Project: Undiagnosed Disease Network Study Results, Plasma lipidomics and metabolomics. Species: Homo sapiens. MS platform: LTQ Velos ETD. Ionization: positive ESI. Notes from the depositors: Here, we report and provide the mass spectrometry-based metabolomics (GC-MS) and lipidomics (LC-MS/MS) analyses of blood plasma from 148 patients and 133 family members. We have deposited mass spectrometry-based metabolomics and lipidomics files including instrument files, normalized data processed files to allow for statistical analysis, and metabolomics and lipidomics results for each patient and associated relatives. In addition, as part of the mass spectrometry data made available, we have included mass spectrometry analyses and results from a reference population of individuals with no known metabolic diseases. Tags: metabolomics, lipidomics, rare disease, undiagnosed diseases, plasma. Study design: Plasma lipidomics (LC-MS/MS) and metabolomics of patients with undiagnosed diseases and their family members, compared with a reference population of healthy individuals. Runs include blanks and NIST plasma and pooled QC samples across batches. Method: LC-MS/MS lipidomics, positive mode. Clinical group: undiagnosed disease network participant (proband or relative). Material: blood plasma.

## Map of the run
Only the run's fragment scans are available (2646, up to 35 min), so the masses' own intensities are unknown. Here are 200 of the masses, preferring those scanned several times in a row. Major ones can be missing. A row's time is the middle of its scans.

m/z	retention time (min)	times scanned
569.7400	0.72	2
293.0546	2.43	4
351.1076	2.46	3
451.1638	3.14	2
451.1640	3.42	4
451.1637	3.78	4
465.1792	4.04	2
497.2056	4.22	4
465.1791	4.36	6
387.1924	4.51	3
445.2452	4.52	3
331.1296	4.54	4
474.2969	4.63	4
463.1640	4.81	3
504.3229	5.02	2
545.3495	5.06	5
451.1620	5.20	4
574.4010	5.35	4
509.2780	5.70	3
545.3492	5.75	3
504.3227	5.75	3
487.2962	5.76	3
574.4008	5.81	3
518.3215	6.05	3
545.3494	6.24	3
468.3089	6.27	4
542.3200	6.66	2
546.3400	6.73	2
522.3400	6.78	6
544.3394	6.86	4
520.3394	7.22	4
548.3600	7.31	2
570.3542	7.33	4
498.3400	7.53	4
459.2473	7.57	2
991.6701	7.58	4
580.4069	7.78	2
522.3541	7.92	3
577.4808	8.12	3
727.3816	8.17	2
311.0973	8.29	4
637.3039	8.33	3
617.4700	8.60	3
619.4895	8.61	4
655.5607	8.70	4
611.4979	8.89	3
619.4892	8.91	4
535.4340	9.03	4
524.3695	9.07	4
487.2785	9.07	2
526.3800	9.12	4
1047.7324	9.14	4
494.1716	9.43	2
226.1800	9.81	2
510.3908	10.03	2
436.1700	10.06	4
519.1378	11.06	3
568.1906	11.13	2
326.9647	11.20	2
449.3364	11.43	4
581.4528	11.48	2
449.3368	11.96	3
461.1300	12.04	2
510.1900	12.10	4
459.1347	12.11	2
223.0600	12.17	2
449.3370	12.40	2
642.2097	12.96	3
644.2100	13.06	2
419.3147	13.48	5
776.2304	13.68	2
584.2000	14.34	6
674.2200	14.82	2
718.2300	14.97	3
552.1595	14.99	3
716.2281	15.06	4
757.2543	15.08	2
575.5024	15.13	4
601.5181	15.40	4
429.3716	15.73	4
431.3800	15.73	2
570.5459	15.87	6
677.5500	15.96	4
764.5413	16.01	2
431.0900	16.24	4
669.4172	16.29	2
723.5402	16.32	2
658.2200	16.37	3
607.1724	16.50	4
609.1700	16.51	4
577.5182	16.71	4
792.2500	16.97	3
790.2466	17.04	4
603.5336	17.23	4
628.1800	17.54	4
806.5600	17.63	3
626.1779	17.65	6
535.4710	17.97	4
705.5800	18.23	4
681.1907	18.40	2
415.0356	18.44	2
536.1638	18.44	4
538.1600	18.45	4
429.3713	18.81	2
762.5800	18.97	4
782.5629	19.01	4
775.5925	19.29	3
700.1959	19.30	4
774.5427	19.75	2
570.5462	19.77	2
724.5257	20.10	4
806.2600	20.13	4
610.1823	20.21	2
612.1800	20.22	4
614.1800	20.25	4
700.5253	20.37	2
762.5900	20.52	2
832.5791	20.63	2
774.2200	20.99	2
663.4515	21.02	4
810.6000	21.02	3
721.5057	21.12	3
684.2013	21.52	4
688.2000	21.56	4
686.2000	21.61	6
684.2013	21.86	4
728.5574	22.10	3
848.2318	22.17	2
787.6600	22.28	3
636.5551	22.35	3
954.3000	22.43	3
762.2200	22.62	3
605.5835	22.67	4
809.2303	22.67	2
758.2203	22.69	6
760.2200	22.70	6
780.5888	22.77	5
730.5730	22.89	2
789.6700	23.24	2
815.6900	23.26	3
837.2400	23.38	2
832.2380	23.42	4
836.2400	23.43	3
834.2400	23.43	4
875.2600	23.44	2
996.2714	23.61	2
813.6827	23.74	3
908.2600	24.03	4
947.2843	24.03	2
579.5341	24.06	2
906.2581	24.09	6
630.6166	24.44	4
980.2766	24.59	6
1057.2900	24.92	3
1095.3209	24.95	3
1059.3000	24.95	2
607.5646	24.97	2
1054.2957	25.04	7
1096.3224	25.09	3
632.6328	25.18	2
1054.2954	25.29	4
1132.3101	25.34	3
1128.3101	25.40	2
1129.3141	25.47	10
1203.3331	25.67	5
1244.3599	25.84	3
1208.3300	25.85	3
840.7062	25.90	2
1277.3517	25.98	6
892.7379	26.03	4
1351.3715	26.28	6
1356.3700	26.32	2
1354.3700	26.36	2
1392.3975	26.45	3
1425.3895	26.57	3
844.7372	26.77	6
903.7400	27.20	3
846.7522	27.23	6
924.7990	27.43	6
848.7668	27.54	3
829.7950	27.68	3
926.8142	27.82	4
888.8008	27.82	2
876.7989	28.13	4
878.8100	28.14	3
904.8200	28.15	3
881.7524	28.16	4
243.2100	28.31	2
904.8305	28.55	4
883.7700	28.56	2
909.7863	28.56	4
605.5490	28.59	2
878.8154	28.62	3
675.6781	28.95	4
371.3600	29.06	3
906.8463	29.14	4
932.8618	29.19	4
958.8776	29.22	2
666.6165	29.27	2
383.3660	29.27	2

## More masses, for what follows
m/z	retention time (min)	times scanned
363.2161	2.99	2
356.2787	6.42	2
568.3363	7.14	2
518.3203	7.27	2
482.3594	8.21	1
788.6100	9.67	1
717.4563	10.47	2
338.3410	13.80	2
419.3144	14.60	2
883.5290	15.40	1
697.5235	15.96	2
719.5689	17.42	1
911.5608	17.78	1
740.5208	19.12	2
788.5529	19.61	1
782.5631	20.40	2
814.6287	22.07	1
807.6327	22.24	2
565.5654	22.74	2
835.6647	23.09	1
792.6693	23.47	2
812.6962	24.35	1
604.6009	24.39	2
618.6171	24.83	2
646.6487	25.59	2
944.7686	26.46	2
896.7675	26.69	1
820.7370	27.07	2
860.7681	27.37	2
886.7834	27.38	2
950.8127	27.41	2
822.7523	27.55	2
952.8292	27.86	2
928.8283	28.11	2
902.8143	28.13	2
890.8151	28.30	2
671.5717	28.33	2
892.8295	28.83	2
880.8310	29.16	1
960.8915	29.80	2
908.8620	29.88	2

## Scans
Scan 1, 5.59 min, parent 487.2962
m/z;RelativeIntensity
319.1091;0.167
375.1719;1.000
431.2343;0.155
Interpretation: Tentatively CC(C)(C)c1cc2c(c(C(C)(C)C)c1)OP(=O)(O)Oc1c(cc(C(C)(C)C)cc1C(C)(C)C)C2 (C29H43O4P, [M+H]+). Class: Organic phosphoric acids and derivatives.
Chance of each structure for C29H43O4P [M+H]+: CC(C)(C)c1cc2c(c(C(C)(C)C)c1)OP(=O)(O)Oc1c(cc(C(C)(C)C)cc1C(C)(C)C)C2 54%; CC(C)(C)c1ccc2c(C(C)(C)C)c1Cc1c(C(C)(C)C)ccc(c1C(C)(C)C)OP(=O)(O)O2 4%; COP1(=O)Oc2c(cc(C(C)(C)C)cc2C(C)(C)C)-c2cc(C(C)(C)C)cc(C(C)(C)C)c2O1 4%; CC(C)(C)c1cc2c(c(C(C)(C)C)c1)Cc1c(cc(C(C)(C)C)cc1C(C)(C)C)OP(=O)(O)O2 4%; other 34%
Peak formulas, by exact mass: 431.2343: C25H36O4P+ (C4H8 lost); 375.1719: C21H28O4P+; 319.1091: C17H20O4P+

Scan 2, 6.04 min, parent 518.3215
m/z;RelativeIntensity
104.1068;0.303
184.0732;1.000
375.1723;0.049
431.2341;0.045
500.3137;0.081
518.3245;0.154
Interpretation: Lipid: LPC 18:3 (C26H48NO7P, [M+H]+). Double-bond position and branching are not determined.
Peak formulas, by exact mass: 518.3245: precursor; 500.3137: C26H47NO6P+ (H2O lost); 184.0732: C5H15NO4P+; 104.1068: C5H14NO+

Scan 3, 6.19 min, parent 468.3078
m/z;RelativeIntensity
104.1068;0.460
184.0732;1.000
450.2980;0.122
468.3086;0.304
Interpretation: Level 3: LPC 14:0 | C22H46NO7P | [M+H]+. The spectrum gives chain length, not branching or attachment site.
Peak formulas, by exact mass: 468.3086: precursor; 450.2980: C22H45NO6P+ (H2O lost); 184.0732: C5H15NO4P+; 104.1068: C5H14NO+

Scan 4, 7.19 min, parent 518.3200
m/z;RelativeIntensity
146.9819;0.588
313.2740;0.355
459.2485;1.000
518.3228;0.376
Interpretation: A weak lead: LPC 16:0, C24H50NO7P, [M+Na]+.
Peak formulas, by exact mass: 518.3228: precursor; 459.2485: C21H41NaO7P+ (C3H9N lost); 313.2740: C19H37O3+; 146.9819: C2H5NaO4P+

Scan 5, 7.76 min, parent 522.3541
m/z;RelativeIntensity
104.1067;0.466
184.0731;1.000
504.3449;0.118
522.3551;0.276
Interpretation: LPC 18:1, C26H52NO7P, [M+H]+; lysophosphatidylcholine by its class-specific fragments. The chain is known only by its carbons and double bonds.
Peak formulas, by exact mass: 522.3551: precursor; 504.3449: C26H51NO6P+ (H2O lost); 184.0731: C5H15NO4P+; 104.1067: C5H14NO+

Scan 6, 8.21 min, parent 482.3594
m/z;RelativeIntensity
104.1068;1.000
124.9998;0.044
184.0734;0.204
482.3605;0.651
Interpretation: Likely the lipid LPC O-16:0 (C24H52NO6P, [M+H]+).
Peak formulas, by exact mass: 482.3605: precursor; 184.0734: C5H15NO4P+; 124.9998: C2H6O4P+; 104.1068: C5H14NO+

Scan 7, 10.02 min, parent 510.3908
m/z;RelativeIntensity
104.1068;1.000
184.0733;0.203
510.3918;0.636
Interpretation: Likely the lipid LPC O-18:0 (C26H56NO6P, [M+H]+).
Peak formulas, by exact mass: 510.3918: precursor; 184.0733: C5H15NO4P+; 104.1068: C5H14NO+

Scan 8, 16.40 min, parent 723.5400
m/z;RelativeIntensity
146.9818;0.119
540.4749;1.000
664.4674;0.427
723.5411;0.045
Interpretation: A weak lead: SM 34:2;O2, C39H77N2O6P, [M+Na]+.
Peak formulas, by exact mass: 723.5411: precursor; 664.4674: C36H68NNaO6P+ (C3H9N lost); 540.4749: C34H63NNaO2+; 146.9818: C2H5NaO4P+

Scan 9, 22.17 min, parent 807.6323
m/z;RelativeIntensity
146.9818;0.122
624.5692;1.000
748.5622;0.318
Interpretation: A weak lead: SM 40:2;O2, C45H89N2O6P, [M+Na]+.
Peak formulas, by exact mass: 748.5622: C42H80NNaO6P+ (C3H9N lost); 146.9818: C2H5NaO4P+

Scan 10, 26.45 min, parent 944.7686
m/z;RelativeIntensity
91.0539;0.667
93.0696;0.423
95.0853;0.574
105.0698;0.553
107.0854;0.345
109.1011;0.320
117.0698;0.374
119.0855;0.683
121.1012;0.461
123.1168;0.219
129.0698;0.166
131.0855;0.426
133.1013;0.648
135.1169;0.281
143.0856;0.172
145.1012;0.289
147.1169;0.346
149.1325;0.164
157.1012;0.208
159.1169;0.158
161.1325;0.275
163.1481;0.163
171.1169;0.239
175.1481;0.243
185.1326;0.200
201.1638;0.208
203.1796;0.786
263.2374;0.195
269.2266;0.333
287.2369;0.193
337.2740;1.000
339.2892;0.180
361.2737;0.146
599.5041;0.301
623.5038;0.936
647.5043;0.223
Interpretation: triacylglycerol; TG 58:10; C61H98O6; [M+NH4]+. Only the total of carbons and double bonds is known.
Peak formulas, by exact mass: 647.5043: C43H67O4+; 623.5038: C41H67O4+; 599.5041: C39H67O4+; 361.2737: C23H37O3+; 339.2892: C21H39O3+; 337.2740: C21H37O3+; 287.2369: C20H31O+; 269.2266: C20H29+; 263.2374: C18H31O+; 203.1796: C15H23+; 201.1638: C15H21+; 185.1326: C14H17+; 175.1481: C13H19+; 171.1169: C13H15+; 163.1481: C12H19+; 161.1325: C12H17+; 159.1169: C12H15+; 157.1012: C12H13+; 149.1325: C11H17+; 147.1169: C11H15+; 145.1012: C11H13+; 143.0856: C11H11+; 135.1169: C10H15+; 133.1013: C10H13+; 131.0855: C10H11+; 129.0698: C10H9+; 123.1168: C9H15+; 121.1012: C9H13+; 119.0855: C9H11+; 117.0698: C9H9+; 109.1011: C8H13+; 107.0854: C8H11+; 105.0698: C8H9+; 95.0853: C7H11+; 93.0696: C7H9+; 91.0539: C7H7+

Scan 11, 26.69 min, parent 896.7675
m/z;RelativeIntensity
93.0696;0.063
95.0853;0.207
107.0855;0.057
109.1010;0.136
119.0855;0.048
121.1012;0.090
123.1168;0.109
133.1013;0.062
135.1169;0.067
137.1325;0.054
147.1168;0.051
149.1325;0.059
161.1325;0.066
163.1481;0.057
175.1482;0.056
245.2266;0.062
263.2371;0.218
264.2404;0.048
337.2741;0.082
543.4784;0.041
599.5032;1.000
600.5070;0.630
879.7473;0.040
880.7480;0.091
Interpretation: Lipid: TG 54:6 (C57H98O6, [M+NH4]+).
Peak formulas, by exact mass: 599.5032: C39H67O4+; 543.4784: C36H63O3+; 337.2741: C21H37O3+; 263.2371: C18H31O+; 245.2266: C18H29+; 175.1482: C13H19+; 163.1481: C12H19+; 161.1325: C12H17+; 149.1325: C11H17+; 147.1168: C11H15+; 137.1325: C10H17+; 135.1169: C10H15+; 133.1013: C10H13+; 123.1168: C9H15+; 121.1012: C9H13+; 119.0855: C9H11+; 109.1010: C8H13+; 107.0855: C8H11+; 95.0853: C7H11+; 93.0696: C7H9+

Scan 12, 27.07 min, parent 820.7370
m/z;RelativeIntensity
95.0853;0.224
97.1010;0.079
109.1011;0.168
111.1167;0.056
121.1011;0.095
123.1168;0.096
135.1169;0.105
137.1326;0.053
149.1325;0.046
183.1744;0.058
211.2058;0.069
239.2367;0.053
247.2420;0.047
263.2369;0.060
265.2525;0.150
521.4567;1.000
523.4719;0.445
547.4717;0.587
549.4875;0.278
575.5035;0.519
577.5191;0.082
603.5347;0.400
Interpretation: Lipid: TG 48:2 (C51H94O6, [M+NH4]+). Only the total of carbons and double bonds is known.
Peak formulas, by exact mass: 603.5347: C39H71O4+; 577.5191: C37H69O4+; 575.5035: C37H67O4+; 549.4875: C35H65O4+; 547.4717: C35H63O4+; 523.4719: C33H63O4+; 521.4567: C33H61O4+; 265.2525: C18H33O+; 263.2369: C18H31O+; 247.2420: C18H31+; 239.2367: C16H31O+; 211.2058: C14H27O+; 183.1744: C12H23O+; 149.1325: C11H17+; 137.1326: C10H17+; 135.1169: C10H15+; 123.1168: C9H15+; 121.1011: C9H13+; 111.1167: C8H15+; 109.1011: C8H13+; 97.1010: C7H13+; 95.0853: C7H11+

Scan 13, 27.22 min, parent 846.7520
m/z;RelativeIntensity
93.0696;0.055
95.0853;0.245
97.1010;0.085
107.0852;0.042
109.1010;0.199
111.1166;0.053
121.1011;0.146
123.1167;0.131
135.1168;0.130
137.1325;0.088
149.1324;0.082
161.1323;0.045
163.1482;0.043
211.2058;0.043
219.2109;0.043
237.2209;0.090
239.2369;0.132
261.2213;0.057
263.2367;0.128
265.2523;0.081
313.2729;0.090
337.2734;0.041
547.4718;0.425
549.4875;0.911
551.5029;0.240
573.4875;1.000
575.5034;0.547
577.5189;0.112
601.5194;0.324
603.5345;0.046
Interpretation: [M+NH4]+ of TG 50:3, C53H96O6 (rule-based lipid annotation). Only the total of carbons and double bonds is known.
Peak formulas, by exact mass: 603.5345: C39H71O4+; 601.5194: C39H69O4+; 577.5189: C37H69O4+; 575.5034: C37H67O4+; 573.4875: C37H65O4+; 551.5029: C35H67O4+; 549.4875: C35H65O4+; 547.4718: C35H63O4+; 337.2734: C21H37O3+; 313.2729: C19H37O3+; 265.2523: C18H33O+; 263.2367: C18H31O+; 261.2213: C18H29O+; 239.2369: C16H31O+; 237.2209: C16H29O+; 219.2109: C16H27+; 211.2058: C14H27O+; 163.1482: C12H19+; 161.1323: C12H17+; 149.1324: C11H17+; 137.1325: C10H17+; 135.1168: C10H15+; 123.1167: C9H15+; 121.1011: C9H13+; 111.1166: C8H15+; 109.1010: C8H13+; 107.0852: C8H11+; 97.1010: C7H13+; 95.0853: C7H11+; 93.0696: C7H9+

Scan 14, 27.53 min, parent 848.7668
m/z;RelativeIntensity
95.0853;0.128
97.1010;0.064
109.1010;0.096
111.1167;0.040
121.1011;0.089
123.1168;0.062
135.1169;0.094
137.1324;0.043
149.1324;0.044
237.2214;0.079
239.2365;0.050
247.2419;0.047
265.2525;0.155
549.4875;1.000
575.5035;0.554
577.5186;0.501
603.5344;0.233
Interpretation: Level 3: TG 50:2 | C53H98O6 | [M+NH4]+. Sum composition; the individual chains are not resolved.
Peak formulas, by exact mass: 603.5344: C39H71O4+; 577.5186: C37H69O4+; 575.5035: C37H67O4+; 549.4875: C35H65O4+; 265.2525: C18H33O+; 247.2419: C18H31+; 239.2365: C16H31O+; 237.2214: C16H29O+; 149.1324: C11H17+; 137.1324: C10H17+; 135.1169: C10H15+; 123.1168: C9H15+; 121.1011: C9H13+; 111.1167: C8H15+; 109.1010: C8H13+; 97.1010: C7H13+; 95.0853: C7H11+

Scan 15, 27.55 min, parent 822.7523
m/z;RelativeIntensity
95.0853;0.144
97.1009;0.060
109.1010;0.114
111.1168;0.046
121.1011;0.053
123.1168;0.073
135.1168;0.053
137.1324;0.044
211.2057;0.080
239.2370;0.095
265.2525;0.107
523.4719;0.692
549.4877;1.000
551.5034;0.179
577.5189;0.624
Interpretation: [M+NH4]+ of TG 48:1, C51H96O6 (rule-based lipid annotation).
Peak formulas, by exact mass: 577.5189: C37H69O4+; 551.5034: C35H67O4+; 549.4877: C35H65O4+; 523.4719: C33H63O4+; 265.2525: C18H33O+; 239.2370: C16H31O+; 211.2057: C14H27O+; 137.1324: C10H17+; 135.1168: C10H15+; 123.1168: C9H15+; 121.1011: C9H13+; 111.1168: C8H15+; 109.1010: C8H13+; 97.1009: C7H13+; 95.0853: C7H11+

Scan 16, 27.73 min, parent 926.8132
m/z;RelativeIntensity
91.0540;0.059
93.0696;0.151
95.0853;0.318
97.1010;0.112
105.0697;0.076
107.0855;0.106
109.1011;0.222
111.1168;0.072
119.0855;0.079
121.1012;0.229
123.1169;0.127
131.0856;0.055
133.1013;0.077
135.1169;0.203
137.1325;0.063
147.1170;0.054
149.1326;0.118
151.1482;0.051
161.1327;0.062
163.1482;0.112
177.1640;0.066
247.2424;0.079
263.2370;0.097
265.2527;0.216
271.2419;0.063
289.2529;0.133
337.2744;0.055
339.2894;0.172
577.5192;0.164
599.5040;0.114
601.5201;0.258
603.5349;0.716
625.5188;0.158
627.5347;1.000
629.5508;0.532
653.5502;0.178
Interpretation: triacylglycerol; TG 56:5; C59H104O6; [M+NH4]+. Only the total of carbons and double bonds is known.
Peak formulas, by exact mass: 653.5502: C43H73O4+; 629.5508: C41H73O4+; 627.5347: C41H71O4+; 625.5188: C41H69O4+; 603.5349: C39H71O4+; 601.5201: C39H69O4+; 599.5040: C39H67O4+; 577.5192: C37H69O4+; 339.2894: C21H39O3+; 337.2744: C21H37O3+; 289.2529: C20H33O+; 271.2419: C20H31+; 265.2527: C18H33O+; 263.2370: C18H31O+; 247.2424: C18H31+; 177.1640: C13H21+; 163.1482: C12H19+; 161.1327: C12H17+; 151.1482: C11H19+; 149.1326: C11H17+; 147.1170: C11H15+; 137.1325: C10H17+; 135.1169: C10H15+; 133.1013: C10H13+; 131.0856: C10H11+; 123.1169: C9H15+; 121.1012: C9H13+; 119.0855: C9H11+; 111.1168: C8H15+; 109.1011: C8H13+; 107.0855: C8H11+; 105.0697: C8H9+; 97.1010: C7H13+; 95.0853: C7H11+; 93.0696: C7H9+; 91.0540: C7H7+

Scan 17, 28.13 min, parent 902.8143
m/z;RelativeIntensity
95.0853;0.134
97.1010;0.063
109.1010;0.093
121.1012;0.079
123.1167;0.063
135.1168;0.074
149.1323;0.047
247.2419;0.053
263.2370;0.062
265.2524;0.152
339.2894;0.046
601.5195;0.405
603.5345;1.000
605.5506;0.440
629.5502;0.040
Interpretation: triacylglycerol; TG 54:3; C57H104O6; [M+NH4]+. Only the total of carbons and double bonds is known.
Peak formulas, by exact mass: 629.5502: C41H73O4+; 605.5506: C39H73O4+; 603.5345: C39H71O4+; 601.5195: C39H69O4+; 339.2894: C21H39O3+; 265.2524: C18H33O+; 263.2370: C18H31O+; 247.2419: C18H31+; 149.1323: C11H17+; 135.1168: C10H15+; 123.1167: C9H15+; 121.1012: C9H13+; 109.1010: C8H13+; 97.1010: C7H13+; 95.0853: C7H11+

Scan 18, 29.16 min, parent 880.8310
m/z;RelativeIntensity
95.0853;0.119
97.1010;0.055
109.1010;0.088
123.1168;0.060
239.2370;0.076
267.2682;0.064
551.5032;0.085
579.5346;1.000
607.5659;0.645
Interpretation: [M+NH4]+ of TG 52:0, C55H106O6 (rule-based lipid annotation).
Peak formulas, by exact mass: 607.5659: C39H75O4+; 579.5346: C37H71O4+; 551.5032: C35H67O4+; 267.2682: C18H35O+; 239.2370: C16H31O+; 123.1168: C9H15+; 109.1010: C8H13+; 97.1010: C7H13+; 95.0853: C7H11+

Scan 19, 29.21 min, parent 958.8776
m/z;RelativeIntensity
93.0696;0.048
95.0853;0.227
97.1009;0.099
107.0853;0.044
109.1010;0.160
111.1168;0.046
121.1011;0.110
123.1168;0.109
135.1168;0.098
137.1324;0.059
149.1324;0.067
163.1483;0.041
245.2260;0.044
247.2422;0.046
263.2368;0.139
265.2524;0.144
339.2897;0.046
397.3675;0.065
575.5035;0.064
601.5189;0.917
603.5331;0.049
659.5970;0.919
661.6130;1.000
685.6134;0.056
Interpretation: triacylglycerol; TG 58:3; C61H112O6; [M+NH4]+.
Peak formulas, by exact mass: 685.6134: C45H81O4+; 661.6130: C43H81O4+; 659.5970: C43H79O4+; 603.5331: C39H71O4+; 601.5189: C39H69O4+; 575.5035: C37H67O4+; 397.3675: C25H49O3+; 339.2897: C21H39O3+; 265.2524: C18H33O+; 263.2368: C18H31O+; 247.2422: C18H31+; 245.2260: C18H29+; 163.1483: C12H19+; 149.1324: C11H17+; 137.1324: C10H17+; 135.1168: C10H15+; 123.1168: C9H15+; 121.1011: C9H13+; 111.1168: C8H15+; 109.1010: C8H13+; 107.0853: C8H11+; 97.1009: C7H13+; 95.0853: C7H11+; 93.0696: C7H9+

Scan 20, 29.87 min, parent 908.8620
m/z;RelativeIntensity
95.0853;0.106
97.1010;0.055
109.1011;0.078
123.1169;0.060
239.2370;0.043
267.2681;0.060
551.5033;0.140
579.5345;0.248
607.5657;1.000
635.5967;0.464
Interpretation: [M+NH4]+ of TG 54:0, C57H110O6 (rule-based lipid annotation).
Peak formulas, by exact mass: 635.5967: C41H79O4+; 607.5657: C39H75O4+; 579.5345: C37H71O4+; 551.5033: C35H67O4+; 267.2681: C18H35O+; 239.2370: C16H31O+; 123.1169: C9H15+; 109.1011: C8H13+; 97.1010: C7H13+; 95.0853: C7H11+

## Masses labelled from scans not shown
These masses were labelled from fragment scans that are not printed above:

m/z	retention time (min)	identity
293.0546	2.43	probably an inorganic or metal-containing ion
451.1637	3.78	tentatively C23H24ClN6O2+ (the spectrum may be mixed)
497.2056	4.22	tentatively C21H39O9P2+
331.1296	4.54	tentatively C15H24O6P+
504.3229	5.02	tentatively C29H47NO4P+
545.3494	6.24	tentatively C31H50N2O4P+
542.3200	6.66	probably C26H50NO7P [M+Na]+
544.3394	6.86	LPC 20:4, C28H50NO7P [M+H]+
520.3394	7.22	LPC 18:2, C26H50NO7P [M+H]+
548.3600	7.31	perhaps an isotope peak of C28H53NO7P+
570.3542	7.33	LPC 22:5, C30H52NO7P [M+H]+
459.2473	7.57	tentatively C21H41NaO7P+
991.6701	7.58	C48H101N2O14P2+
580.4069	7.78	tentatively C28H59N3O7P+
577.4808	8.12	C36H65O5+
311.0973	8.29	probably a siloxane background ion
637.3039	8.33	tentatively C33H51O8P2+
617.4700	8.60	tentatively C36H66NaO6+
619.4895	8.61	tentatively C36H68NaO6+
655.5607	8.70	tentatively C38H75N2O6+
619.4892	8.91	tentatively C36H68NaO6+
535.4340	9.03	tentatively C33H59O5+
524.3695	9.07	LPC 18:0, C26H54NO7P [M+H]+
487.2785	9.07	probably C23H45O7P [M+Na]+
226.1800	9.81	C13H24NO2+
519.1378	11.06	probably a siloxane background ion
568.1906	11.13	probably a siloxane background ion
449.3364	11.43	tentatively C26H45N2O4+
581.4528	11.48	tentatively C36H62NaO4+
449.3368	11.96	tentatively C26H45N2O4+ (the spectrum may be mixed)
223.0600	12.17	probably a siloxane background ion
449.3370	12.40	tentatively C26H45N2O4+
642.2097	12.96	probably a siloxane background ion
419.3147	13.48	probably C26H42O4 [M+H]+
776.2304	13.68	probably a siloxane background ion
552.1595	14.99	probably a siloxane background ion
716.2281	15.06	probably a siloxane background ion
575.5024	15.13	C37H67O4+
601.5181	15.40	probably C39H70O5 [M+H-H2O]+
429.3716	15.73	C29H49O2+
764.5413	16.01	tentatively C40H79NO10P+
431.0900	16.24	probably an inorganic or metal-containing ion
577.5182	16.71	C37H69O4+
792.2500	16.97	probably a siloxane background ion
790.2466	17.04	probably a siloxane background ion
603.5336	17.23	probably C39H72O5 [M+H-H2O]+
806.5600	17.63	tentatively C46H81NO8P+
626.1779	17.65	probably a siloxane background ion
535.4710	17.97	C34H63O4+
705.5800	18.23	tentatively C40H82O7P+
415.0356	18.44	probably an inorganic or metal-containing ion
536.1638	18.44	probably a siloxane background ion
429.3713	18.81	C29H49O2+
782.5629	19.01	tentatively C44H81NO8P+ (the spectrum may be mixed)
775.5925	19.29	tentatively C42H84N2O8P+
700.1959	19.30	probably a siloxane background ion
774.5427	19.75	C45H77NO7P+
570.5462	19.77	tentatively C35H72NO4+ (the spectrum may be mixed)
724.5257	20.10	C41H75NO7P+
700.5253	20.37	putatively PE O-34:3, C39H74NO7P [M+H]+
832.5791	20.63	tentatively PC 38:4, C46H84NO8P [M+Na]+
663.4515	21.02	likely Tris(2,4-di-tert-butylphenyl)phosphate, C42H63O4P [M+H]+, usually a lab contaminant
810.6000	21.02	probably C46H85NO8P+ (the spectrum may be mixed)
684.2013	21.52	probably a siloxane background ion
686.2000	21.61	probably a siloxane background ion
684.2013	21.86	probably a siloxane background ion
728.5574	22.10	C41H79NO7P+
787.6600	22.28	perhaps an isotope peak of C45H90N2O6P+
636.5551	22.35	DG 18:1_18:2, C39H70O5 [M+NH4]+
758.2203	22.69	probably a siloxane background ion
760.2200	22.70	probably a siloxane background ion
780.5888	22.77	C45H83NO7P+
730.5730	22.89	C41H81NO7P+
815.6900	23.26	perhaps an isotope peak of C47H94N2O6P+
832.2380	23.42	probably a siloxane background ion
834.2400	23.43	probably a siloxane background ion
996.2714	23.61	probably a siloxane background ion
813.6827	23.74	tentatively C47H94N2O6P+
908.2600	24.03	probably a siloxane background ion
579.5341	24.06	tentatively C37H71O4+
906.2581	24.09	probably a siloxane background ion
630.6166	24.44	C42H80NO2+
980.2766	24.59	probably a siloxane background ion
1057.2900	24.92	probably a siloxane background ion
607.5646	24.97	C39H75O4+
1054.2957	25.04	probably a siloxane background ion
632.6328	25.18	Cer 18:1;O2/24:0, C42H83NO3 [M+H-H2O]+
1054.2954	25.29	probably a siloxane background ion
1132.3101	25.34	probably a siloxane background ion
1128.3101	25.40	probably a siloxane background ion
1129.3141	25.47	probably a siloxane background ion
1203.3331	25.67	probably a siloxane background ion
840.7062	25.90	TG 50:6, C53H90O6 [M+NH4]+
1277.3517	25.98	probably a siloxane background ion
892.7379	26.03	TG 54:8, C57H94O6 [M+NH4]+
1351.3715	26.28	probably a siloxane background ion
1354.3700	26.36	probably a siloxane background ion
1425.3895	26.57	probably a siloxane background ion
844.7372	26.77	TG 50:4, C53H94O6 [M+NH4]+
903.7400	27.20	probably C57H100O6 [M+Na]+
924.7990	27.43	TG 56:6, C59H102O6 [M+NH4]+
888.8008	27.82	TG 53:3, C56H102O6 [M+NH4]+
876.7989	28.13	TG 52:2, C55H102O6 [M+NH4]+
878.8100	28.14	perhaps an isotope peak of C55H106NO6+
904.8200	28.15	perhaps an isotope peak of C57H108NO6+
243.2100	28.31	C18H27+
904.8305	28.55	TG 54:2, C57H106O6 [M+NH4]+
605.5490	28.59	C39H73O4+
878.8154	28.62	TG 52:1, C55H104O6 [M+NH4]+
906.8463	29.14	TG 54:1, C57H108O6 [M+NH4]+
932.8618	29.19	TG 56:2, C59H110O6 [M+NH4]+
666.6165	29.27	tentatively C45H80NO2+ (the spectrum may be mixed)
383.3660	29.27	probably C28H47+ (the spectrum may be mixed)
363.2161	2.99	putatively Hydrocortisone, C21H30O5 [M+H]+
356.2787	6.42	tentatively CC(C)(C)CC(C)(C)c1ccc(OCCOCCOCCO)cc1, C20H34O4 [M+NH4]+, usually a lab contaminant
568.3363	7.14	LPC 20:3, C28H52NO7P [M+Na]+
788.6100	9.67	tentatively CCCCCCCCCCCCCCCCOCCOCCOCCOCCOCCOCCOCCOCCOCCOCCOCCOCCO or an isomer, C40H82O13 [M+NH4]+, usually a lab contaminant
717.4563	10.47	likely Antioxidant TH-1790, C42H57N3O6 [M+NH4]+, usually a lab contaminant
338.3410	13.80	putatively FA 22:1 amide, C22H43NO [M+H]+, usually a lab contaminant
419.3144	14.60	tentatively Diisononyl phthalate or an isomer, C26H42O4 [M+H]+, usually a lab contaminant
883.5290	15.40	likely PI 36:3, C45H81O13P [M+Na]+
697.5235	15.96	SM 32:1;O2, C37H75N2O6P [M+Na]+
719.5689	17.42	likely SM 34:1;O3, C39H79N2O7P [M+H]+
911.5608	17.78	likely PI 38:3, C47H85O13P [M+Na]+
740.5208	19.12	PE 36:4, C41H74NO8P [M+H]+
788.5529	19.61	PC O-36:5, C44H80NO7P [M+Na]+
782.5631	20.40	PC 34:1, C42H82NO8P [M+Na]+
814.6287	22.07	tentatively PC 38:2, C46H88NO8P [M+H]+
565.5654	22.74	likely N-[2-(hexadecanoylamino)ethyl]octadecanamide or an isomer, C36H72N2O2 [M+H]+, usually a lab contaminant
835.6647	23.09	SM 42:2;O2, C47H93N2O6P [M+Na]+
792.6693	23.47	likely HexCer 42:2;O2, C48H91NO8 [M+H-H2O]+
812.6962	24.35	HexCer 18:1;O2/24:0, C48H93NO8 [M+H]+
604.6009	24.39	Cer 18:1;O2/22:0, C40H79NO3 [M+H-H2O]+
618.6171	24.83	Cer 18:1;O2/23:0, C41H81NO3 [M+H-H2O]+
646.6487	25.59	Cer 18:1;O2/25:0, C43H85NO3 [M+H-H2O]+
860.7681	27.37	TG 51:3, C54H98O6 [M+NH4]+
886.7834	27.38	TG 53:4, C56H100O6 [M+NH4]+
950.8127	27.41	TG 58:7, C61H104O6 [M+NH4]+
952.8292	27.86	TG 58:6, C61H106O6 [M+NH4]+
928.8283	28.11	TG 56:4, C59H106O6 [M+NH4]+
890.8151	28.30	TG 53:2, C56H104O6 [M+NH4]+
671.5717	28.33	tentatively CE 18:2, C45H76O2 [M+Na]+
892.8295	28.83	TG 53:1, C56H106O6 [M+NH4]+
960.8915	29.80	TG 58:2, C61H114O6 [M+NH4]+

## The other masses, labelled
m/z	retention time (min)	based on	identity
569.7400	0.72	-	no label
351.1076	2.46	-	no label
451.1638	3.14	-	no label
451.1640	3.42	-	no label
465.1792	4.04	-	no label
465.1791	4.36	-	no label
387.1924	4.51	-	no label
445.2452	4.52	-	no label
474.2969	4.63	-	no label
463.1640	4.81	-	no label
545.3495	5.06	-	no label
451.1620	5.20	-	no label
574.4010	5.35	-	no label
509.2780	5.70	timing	probably [M+Na]+ of the molecule that gives 487.2962 (C29H43O4P), usually a lab contaminant
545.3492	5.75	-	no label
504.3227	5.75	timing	probably [M+NH4]+ of the molecule that gives 487.2962 (C29H43O4P), usually a lab contaminant
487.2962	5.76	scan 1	tentatively CC(C)(C)c1cc2c(c(C(C)(C)C)c1)OP(=O)(O)Oc1c(cc(C(C)(C)C)cc1C(C)(C)C)C2, C29H43O4P [M+H]+, usually a lab contaminant
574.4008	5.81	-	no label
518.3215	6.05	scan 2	LPC 18:3, C26H48NO7P [M+H]+
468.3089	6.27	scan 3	LPC 14:0, C22H46NO7P [M+H]+
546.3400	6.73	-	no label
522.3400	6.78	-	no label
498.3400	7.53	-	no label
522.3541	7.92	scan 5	LPC 18:1, C26H52NO7P [M+H]+
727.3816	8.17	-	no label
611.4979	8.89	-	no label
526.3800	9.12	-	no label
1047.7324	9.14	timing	probably [2M+H]+ of the molecule that gives 524.3695 (LPC 18:0)
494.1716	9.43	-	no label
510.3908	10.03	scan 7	likely LPC O-18:0, C26H56NO6P [M+H]+
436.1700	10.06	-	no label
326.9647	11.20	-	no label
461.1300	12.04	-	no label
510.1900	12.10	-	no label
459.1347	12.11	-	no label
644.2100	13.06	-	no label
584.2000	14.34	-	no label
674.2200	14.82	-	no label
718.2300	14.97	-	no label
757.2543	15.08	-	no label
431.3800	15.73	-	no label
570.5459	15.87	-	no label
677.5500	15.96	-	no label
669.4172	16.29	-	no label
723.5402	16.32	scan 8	tentatively SM 34:2;O2, C39H77N2O6P [M+Na]+
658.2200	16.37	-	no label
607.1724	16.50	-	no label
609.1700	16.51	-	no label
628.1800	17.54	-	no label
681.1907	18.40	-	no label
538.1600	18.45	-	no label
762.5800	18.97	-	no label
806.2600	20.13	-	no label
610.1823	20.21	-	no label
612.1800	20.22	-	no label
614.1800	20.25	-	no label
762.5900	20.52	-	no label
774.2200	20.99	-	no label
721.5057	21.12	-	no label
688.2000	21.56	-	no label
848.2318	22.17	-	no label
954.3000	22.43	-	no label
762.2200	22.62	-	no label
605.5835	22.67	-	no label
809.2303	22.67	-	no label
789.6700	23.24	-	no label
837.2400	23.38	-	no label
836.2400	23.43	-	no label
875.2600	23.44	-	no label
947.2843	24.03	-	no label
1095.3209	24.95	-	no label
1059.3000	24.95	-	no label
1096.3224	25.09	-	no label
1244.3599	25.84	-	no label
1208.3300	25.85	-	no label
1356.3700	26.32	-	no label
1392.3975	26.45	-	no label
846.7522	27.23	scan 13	TG 50:3, C53H96O6 [M+NH4]+
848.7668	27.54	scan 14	TG 50:2, C53H98O6 [M+NH4]+
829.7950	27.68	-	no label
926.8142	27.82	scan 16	TG 56:5, C59H104O6 [M+NH4]+
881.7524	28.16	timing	probably [M+Na]+ of the molecule that gives 876.7989 (TG 52:2)
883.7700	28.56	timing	probably [M+Na]+ of the molecule that gives 878.8154 (TG 52:1)
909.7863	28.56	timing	probably [M+Na]+ of the molecule that gives 904.8305 (TG 54:2)
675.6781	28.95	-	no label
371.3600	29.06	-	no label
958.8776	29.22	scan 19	TG 58:3, C61H112O6 [M+NH4]+
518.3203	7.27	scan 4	tentatively LPC 16:0, C24H50NO7P [M+Na]+
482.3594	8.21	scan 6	likely LPC O-16:0, C24H52NO6P [M+H]+
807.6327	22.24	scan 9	tentatively SM 40:2;O2, C45H89N2O6P [M+Na]+
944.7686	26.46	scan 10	TG 58:10, C61H98O6 [M+NH4]+
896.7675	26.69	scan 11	TG 54:6, C57H98O6 [M+NH4]+
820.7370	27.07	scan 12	TG 48:2, C51H94O6 [M+NH4]+
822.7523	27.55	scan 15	TG 48:1, C51H96O6 [M+NH4]+
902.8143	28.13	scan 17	TG 54:3, C57H104O6 [M+NH4]+
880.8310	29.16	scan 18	TG 52:0, C55H106O6 [M+NH4]+
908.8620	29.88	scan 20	TG 54:0, C57H110O6 [M+NH4]+

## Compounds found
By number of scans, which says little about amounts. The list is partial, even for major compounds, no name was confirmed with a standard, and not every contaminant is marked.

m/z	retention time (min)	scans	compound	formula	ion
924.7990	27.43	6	TG 56:6	C59H102O6	[M+NH4]+
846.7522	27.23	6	TG 50:3	C53H96O6	[M+NH4]+
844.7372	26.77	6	TG 50:4	C53H94O6	[M+NH4]+
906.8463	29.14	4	TG 54:1	C57H108O6	[M+NH4]+
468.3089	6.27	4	LPC 14:0	C22H46NO7P	[M+H]+
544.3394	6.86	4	LPC 20:4	C28H50NO7P	[M+H]+
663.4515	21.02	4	likely Tris(2,4-di-tert-butylphenyl)phosphate, usually a lab contaminant	C42H63O4P	[M+H]+
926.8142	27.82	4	TG 56:5	C59H104O6	[M+NH4]+
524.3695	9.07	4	LPC 18:0	C26H54NO7P	[M+H]+
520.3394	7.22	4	LPC 18:2	C26H50NO7P	[M+H]+
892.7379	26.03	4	TG 54:8	C57H94O6	[M+NH4]+
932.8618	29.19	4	TG 56:2	C59H110O6	[M+NH4]+
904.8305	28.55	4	TG 54:2	C57H106O6	[M+NH4]+
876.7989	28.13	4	TG 52:2	C55H102O6	[M+NH4]+
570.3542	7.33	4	LPC 22:5	C30H52NO7P	[M+H]+
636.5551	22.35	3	DG 18:1_18:2	C39H70O5	[M+NH4]+
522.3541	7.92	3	LPC 18:1	C26H52NO7P	[M+H]+
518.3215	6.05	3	LPC 18:3	C26H48NO7P	[M+H]+
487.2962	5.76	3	tentatively CC(C)(C)c1cc2c(c(C(C)(C)C)c1)OP(=O)(O)Oc1c(cc(C(C)(C)C)cc1C(C)(C)C)C2, usually a lab contaminant	C29H43O4P	[M+H]+
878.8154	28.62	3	TG 52:1	C55H104O6	[M+NH4]+
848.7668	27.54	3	TG 50:2	C53H98O6	[M+NH4]+
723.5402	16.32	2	tentatively SM 34:2;O2	C39H77N2O6P	[M+Na]+
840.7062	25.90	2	TG 50:6	C53H90O6	[M+NH4]+
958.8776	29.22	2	TG 58:3	C61H112O6	[M+NH4]+
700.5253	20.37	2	putatively PE O-34:3	C39H74NO7P	[M+H]+
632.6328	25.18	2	Cer 18:1;O2/24:0	C42H83NO3	[M+H-H2O]+
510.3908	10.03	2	likely LPC O-18:0	C26H56NO6P	[M+H]+
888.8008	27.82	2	TG 53:3	C56H102O6	[M+NH4]+
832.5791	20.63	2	tentatively PC 38:4	C46H84NO8P	[M+Na]+
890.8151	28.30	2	TG 53:2	C56H104O6	[M+NH4]+
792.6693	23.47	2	likely HexCer 42:2;O2	C48H91NO8	[M+H-H2O]+
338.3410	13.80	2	putatively FA 22:1 amide, usually a lab contaminant	C22H43NO	[M+H]+
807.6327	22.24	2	tentatively SM 40:2;O2	C45H89N2O6P	[M+Na]+
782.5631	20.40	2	PC 34:1	C42H82NO8P	[M+Na]+
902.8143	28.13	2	TG 54:3	C57H104O6	[M+NH4]+
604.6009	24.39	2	Cer 18:1;O2/22:0	C40H79NO3	[M+H-H2O]+
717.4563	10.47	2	likely Antioxidant TH-1790, usually a lab contaminant	C42H57N3O6	[M+NH4]+
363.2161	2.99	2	putatively Hydrocortisone	C21H30O5	[M+H]+
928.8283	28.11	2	TG 56:4	C59H106O6	[M+NH4]+
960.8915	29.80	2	TG 58:2	C61H114O6	[M+NH4]+
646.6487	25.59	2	Cer 18:1;O2/25:0	C43H85NO3	[M+H-H2O]+
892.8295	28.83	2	TG 53:1	C56H106O6	[M+NH4]+
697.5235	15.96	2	SM 32:1;O2	C37H75N2O6P	[M+Na]+
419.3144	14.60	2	tentatively Diisononyl phthalate or an isomer, usually a lab contaminant	C26H42O4	[M+H]+
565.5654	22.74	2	likely N-[2-(hexadecanoylamino)ethyl]octadecanamide or an isomer, usually a lab contaminant	C36H72N2O2	[M+H]+
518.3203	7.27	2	tentatively LPC 16:0	C24H50NO7P	[M+Na]+
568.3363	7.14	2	LPC 20:3	C28H52NO7P	[M+Na]+
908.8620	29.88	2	TG 54:0	C57H110O6	[M+NH4]+
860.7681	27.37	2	TG 51:3	C54H98O6	[M+NH4]+
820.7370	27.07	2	TG 48:2	C51H94O6	[M+NH4]+
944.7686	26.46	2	TG 58:10	C61H98O6	[M+NH4]+
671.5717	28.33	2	tentatively CE 18:2	C45H76O2	[M+Na]+
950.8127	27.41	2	TG 58:7	C61H104O6	[M+NH4]+
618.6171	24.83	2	Cer 18:1;O2/23:0	C41H81NO3	[M+H-H2O]+
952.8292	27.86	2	TG 58:6	C61H106O6	[M+NH4]+
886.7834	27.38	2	TG 53:4	C56H100O6	[M+NH4]+
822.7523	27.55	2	TG 48:1	C51H96O6	[M+NH4]+
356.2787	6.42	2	tentatively CC(C)(C)CC(C)(C)c1ccc(OCCOCCOCCO)cc1, usually a lab contaminant	C20H34O4	[M+NH4]+
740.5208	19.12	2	PE 36:4	C41H74NO8P	[M+H]+
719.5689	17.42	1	likely SM 34:1;O3	C39H79N2O7P	[M+H]+
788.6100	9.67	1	tentatively CCCCCCCCCCCCCCCCOCCOCCOCCOCCOCCOCCOCCOCCOCCOCCOCCOCCO or an isomer, usually a lab contaminant	C40H82O13	[M+NH4]+
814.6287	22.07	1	tentatively PC 38:2	C46H88NO8P	[M+H]+
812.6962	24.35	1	HexCer 18:1;O2/24:0	C48H93NO8	[M+H]+
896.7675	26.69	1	TG 54:6	C57H98O6	[M+NH4]+
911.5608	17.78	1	likely PI 38:3	C47H85O13P	[M+Na]+
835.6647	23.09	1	SM 42:2;O2	C47H93N2O6P	[M+Na]+
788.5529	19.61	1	PC O-36:5	C44H80NO7P	[M+Na]+
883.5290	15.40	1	likely PI 36:3	C45H81O13P	[M+Na]+
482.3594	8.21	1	likely LPC O-16:0	C24H52NO6P	[M+H]+
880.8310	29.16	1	TG 52:0	C55H106O6	[M+NH4]+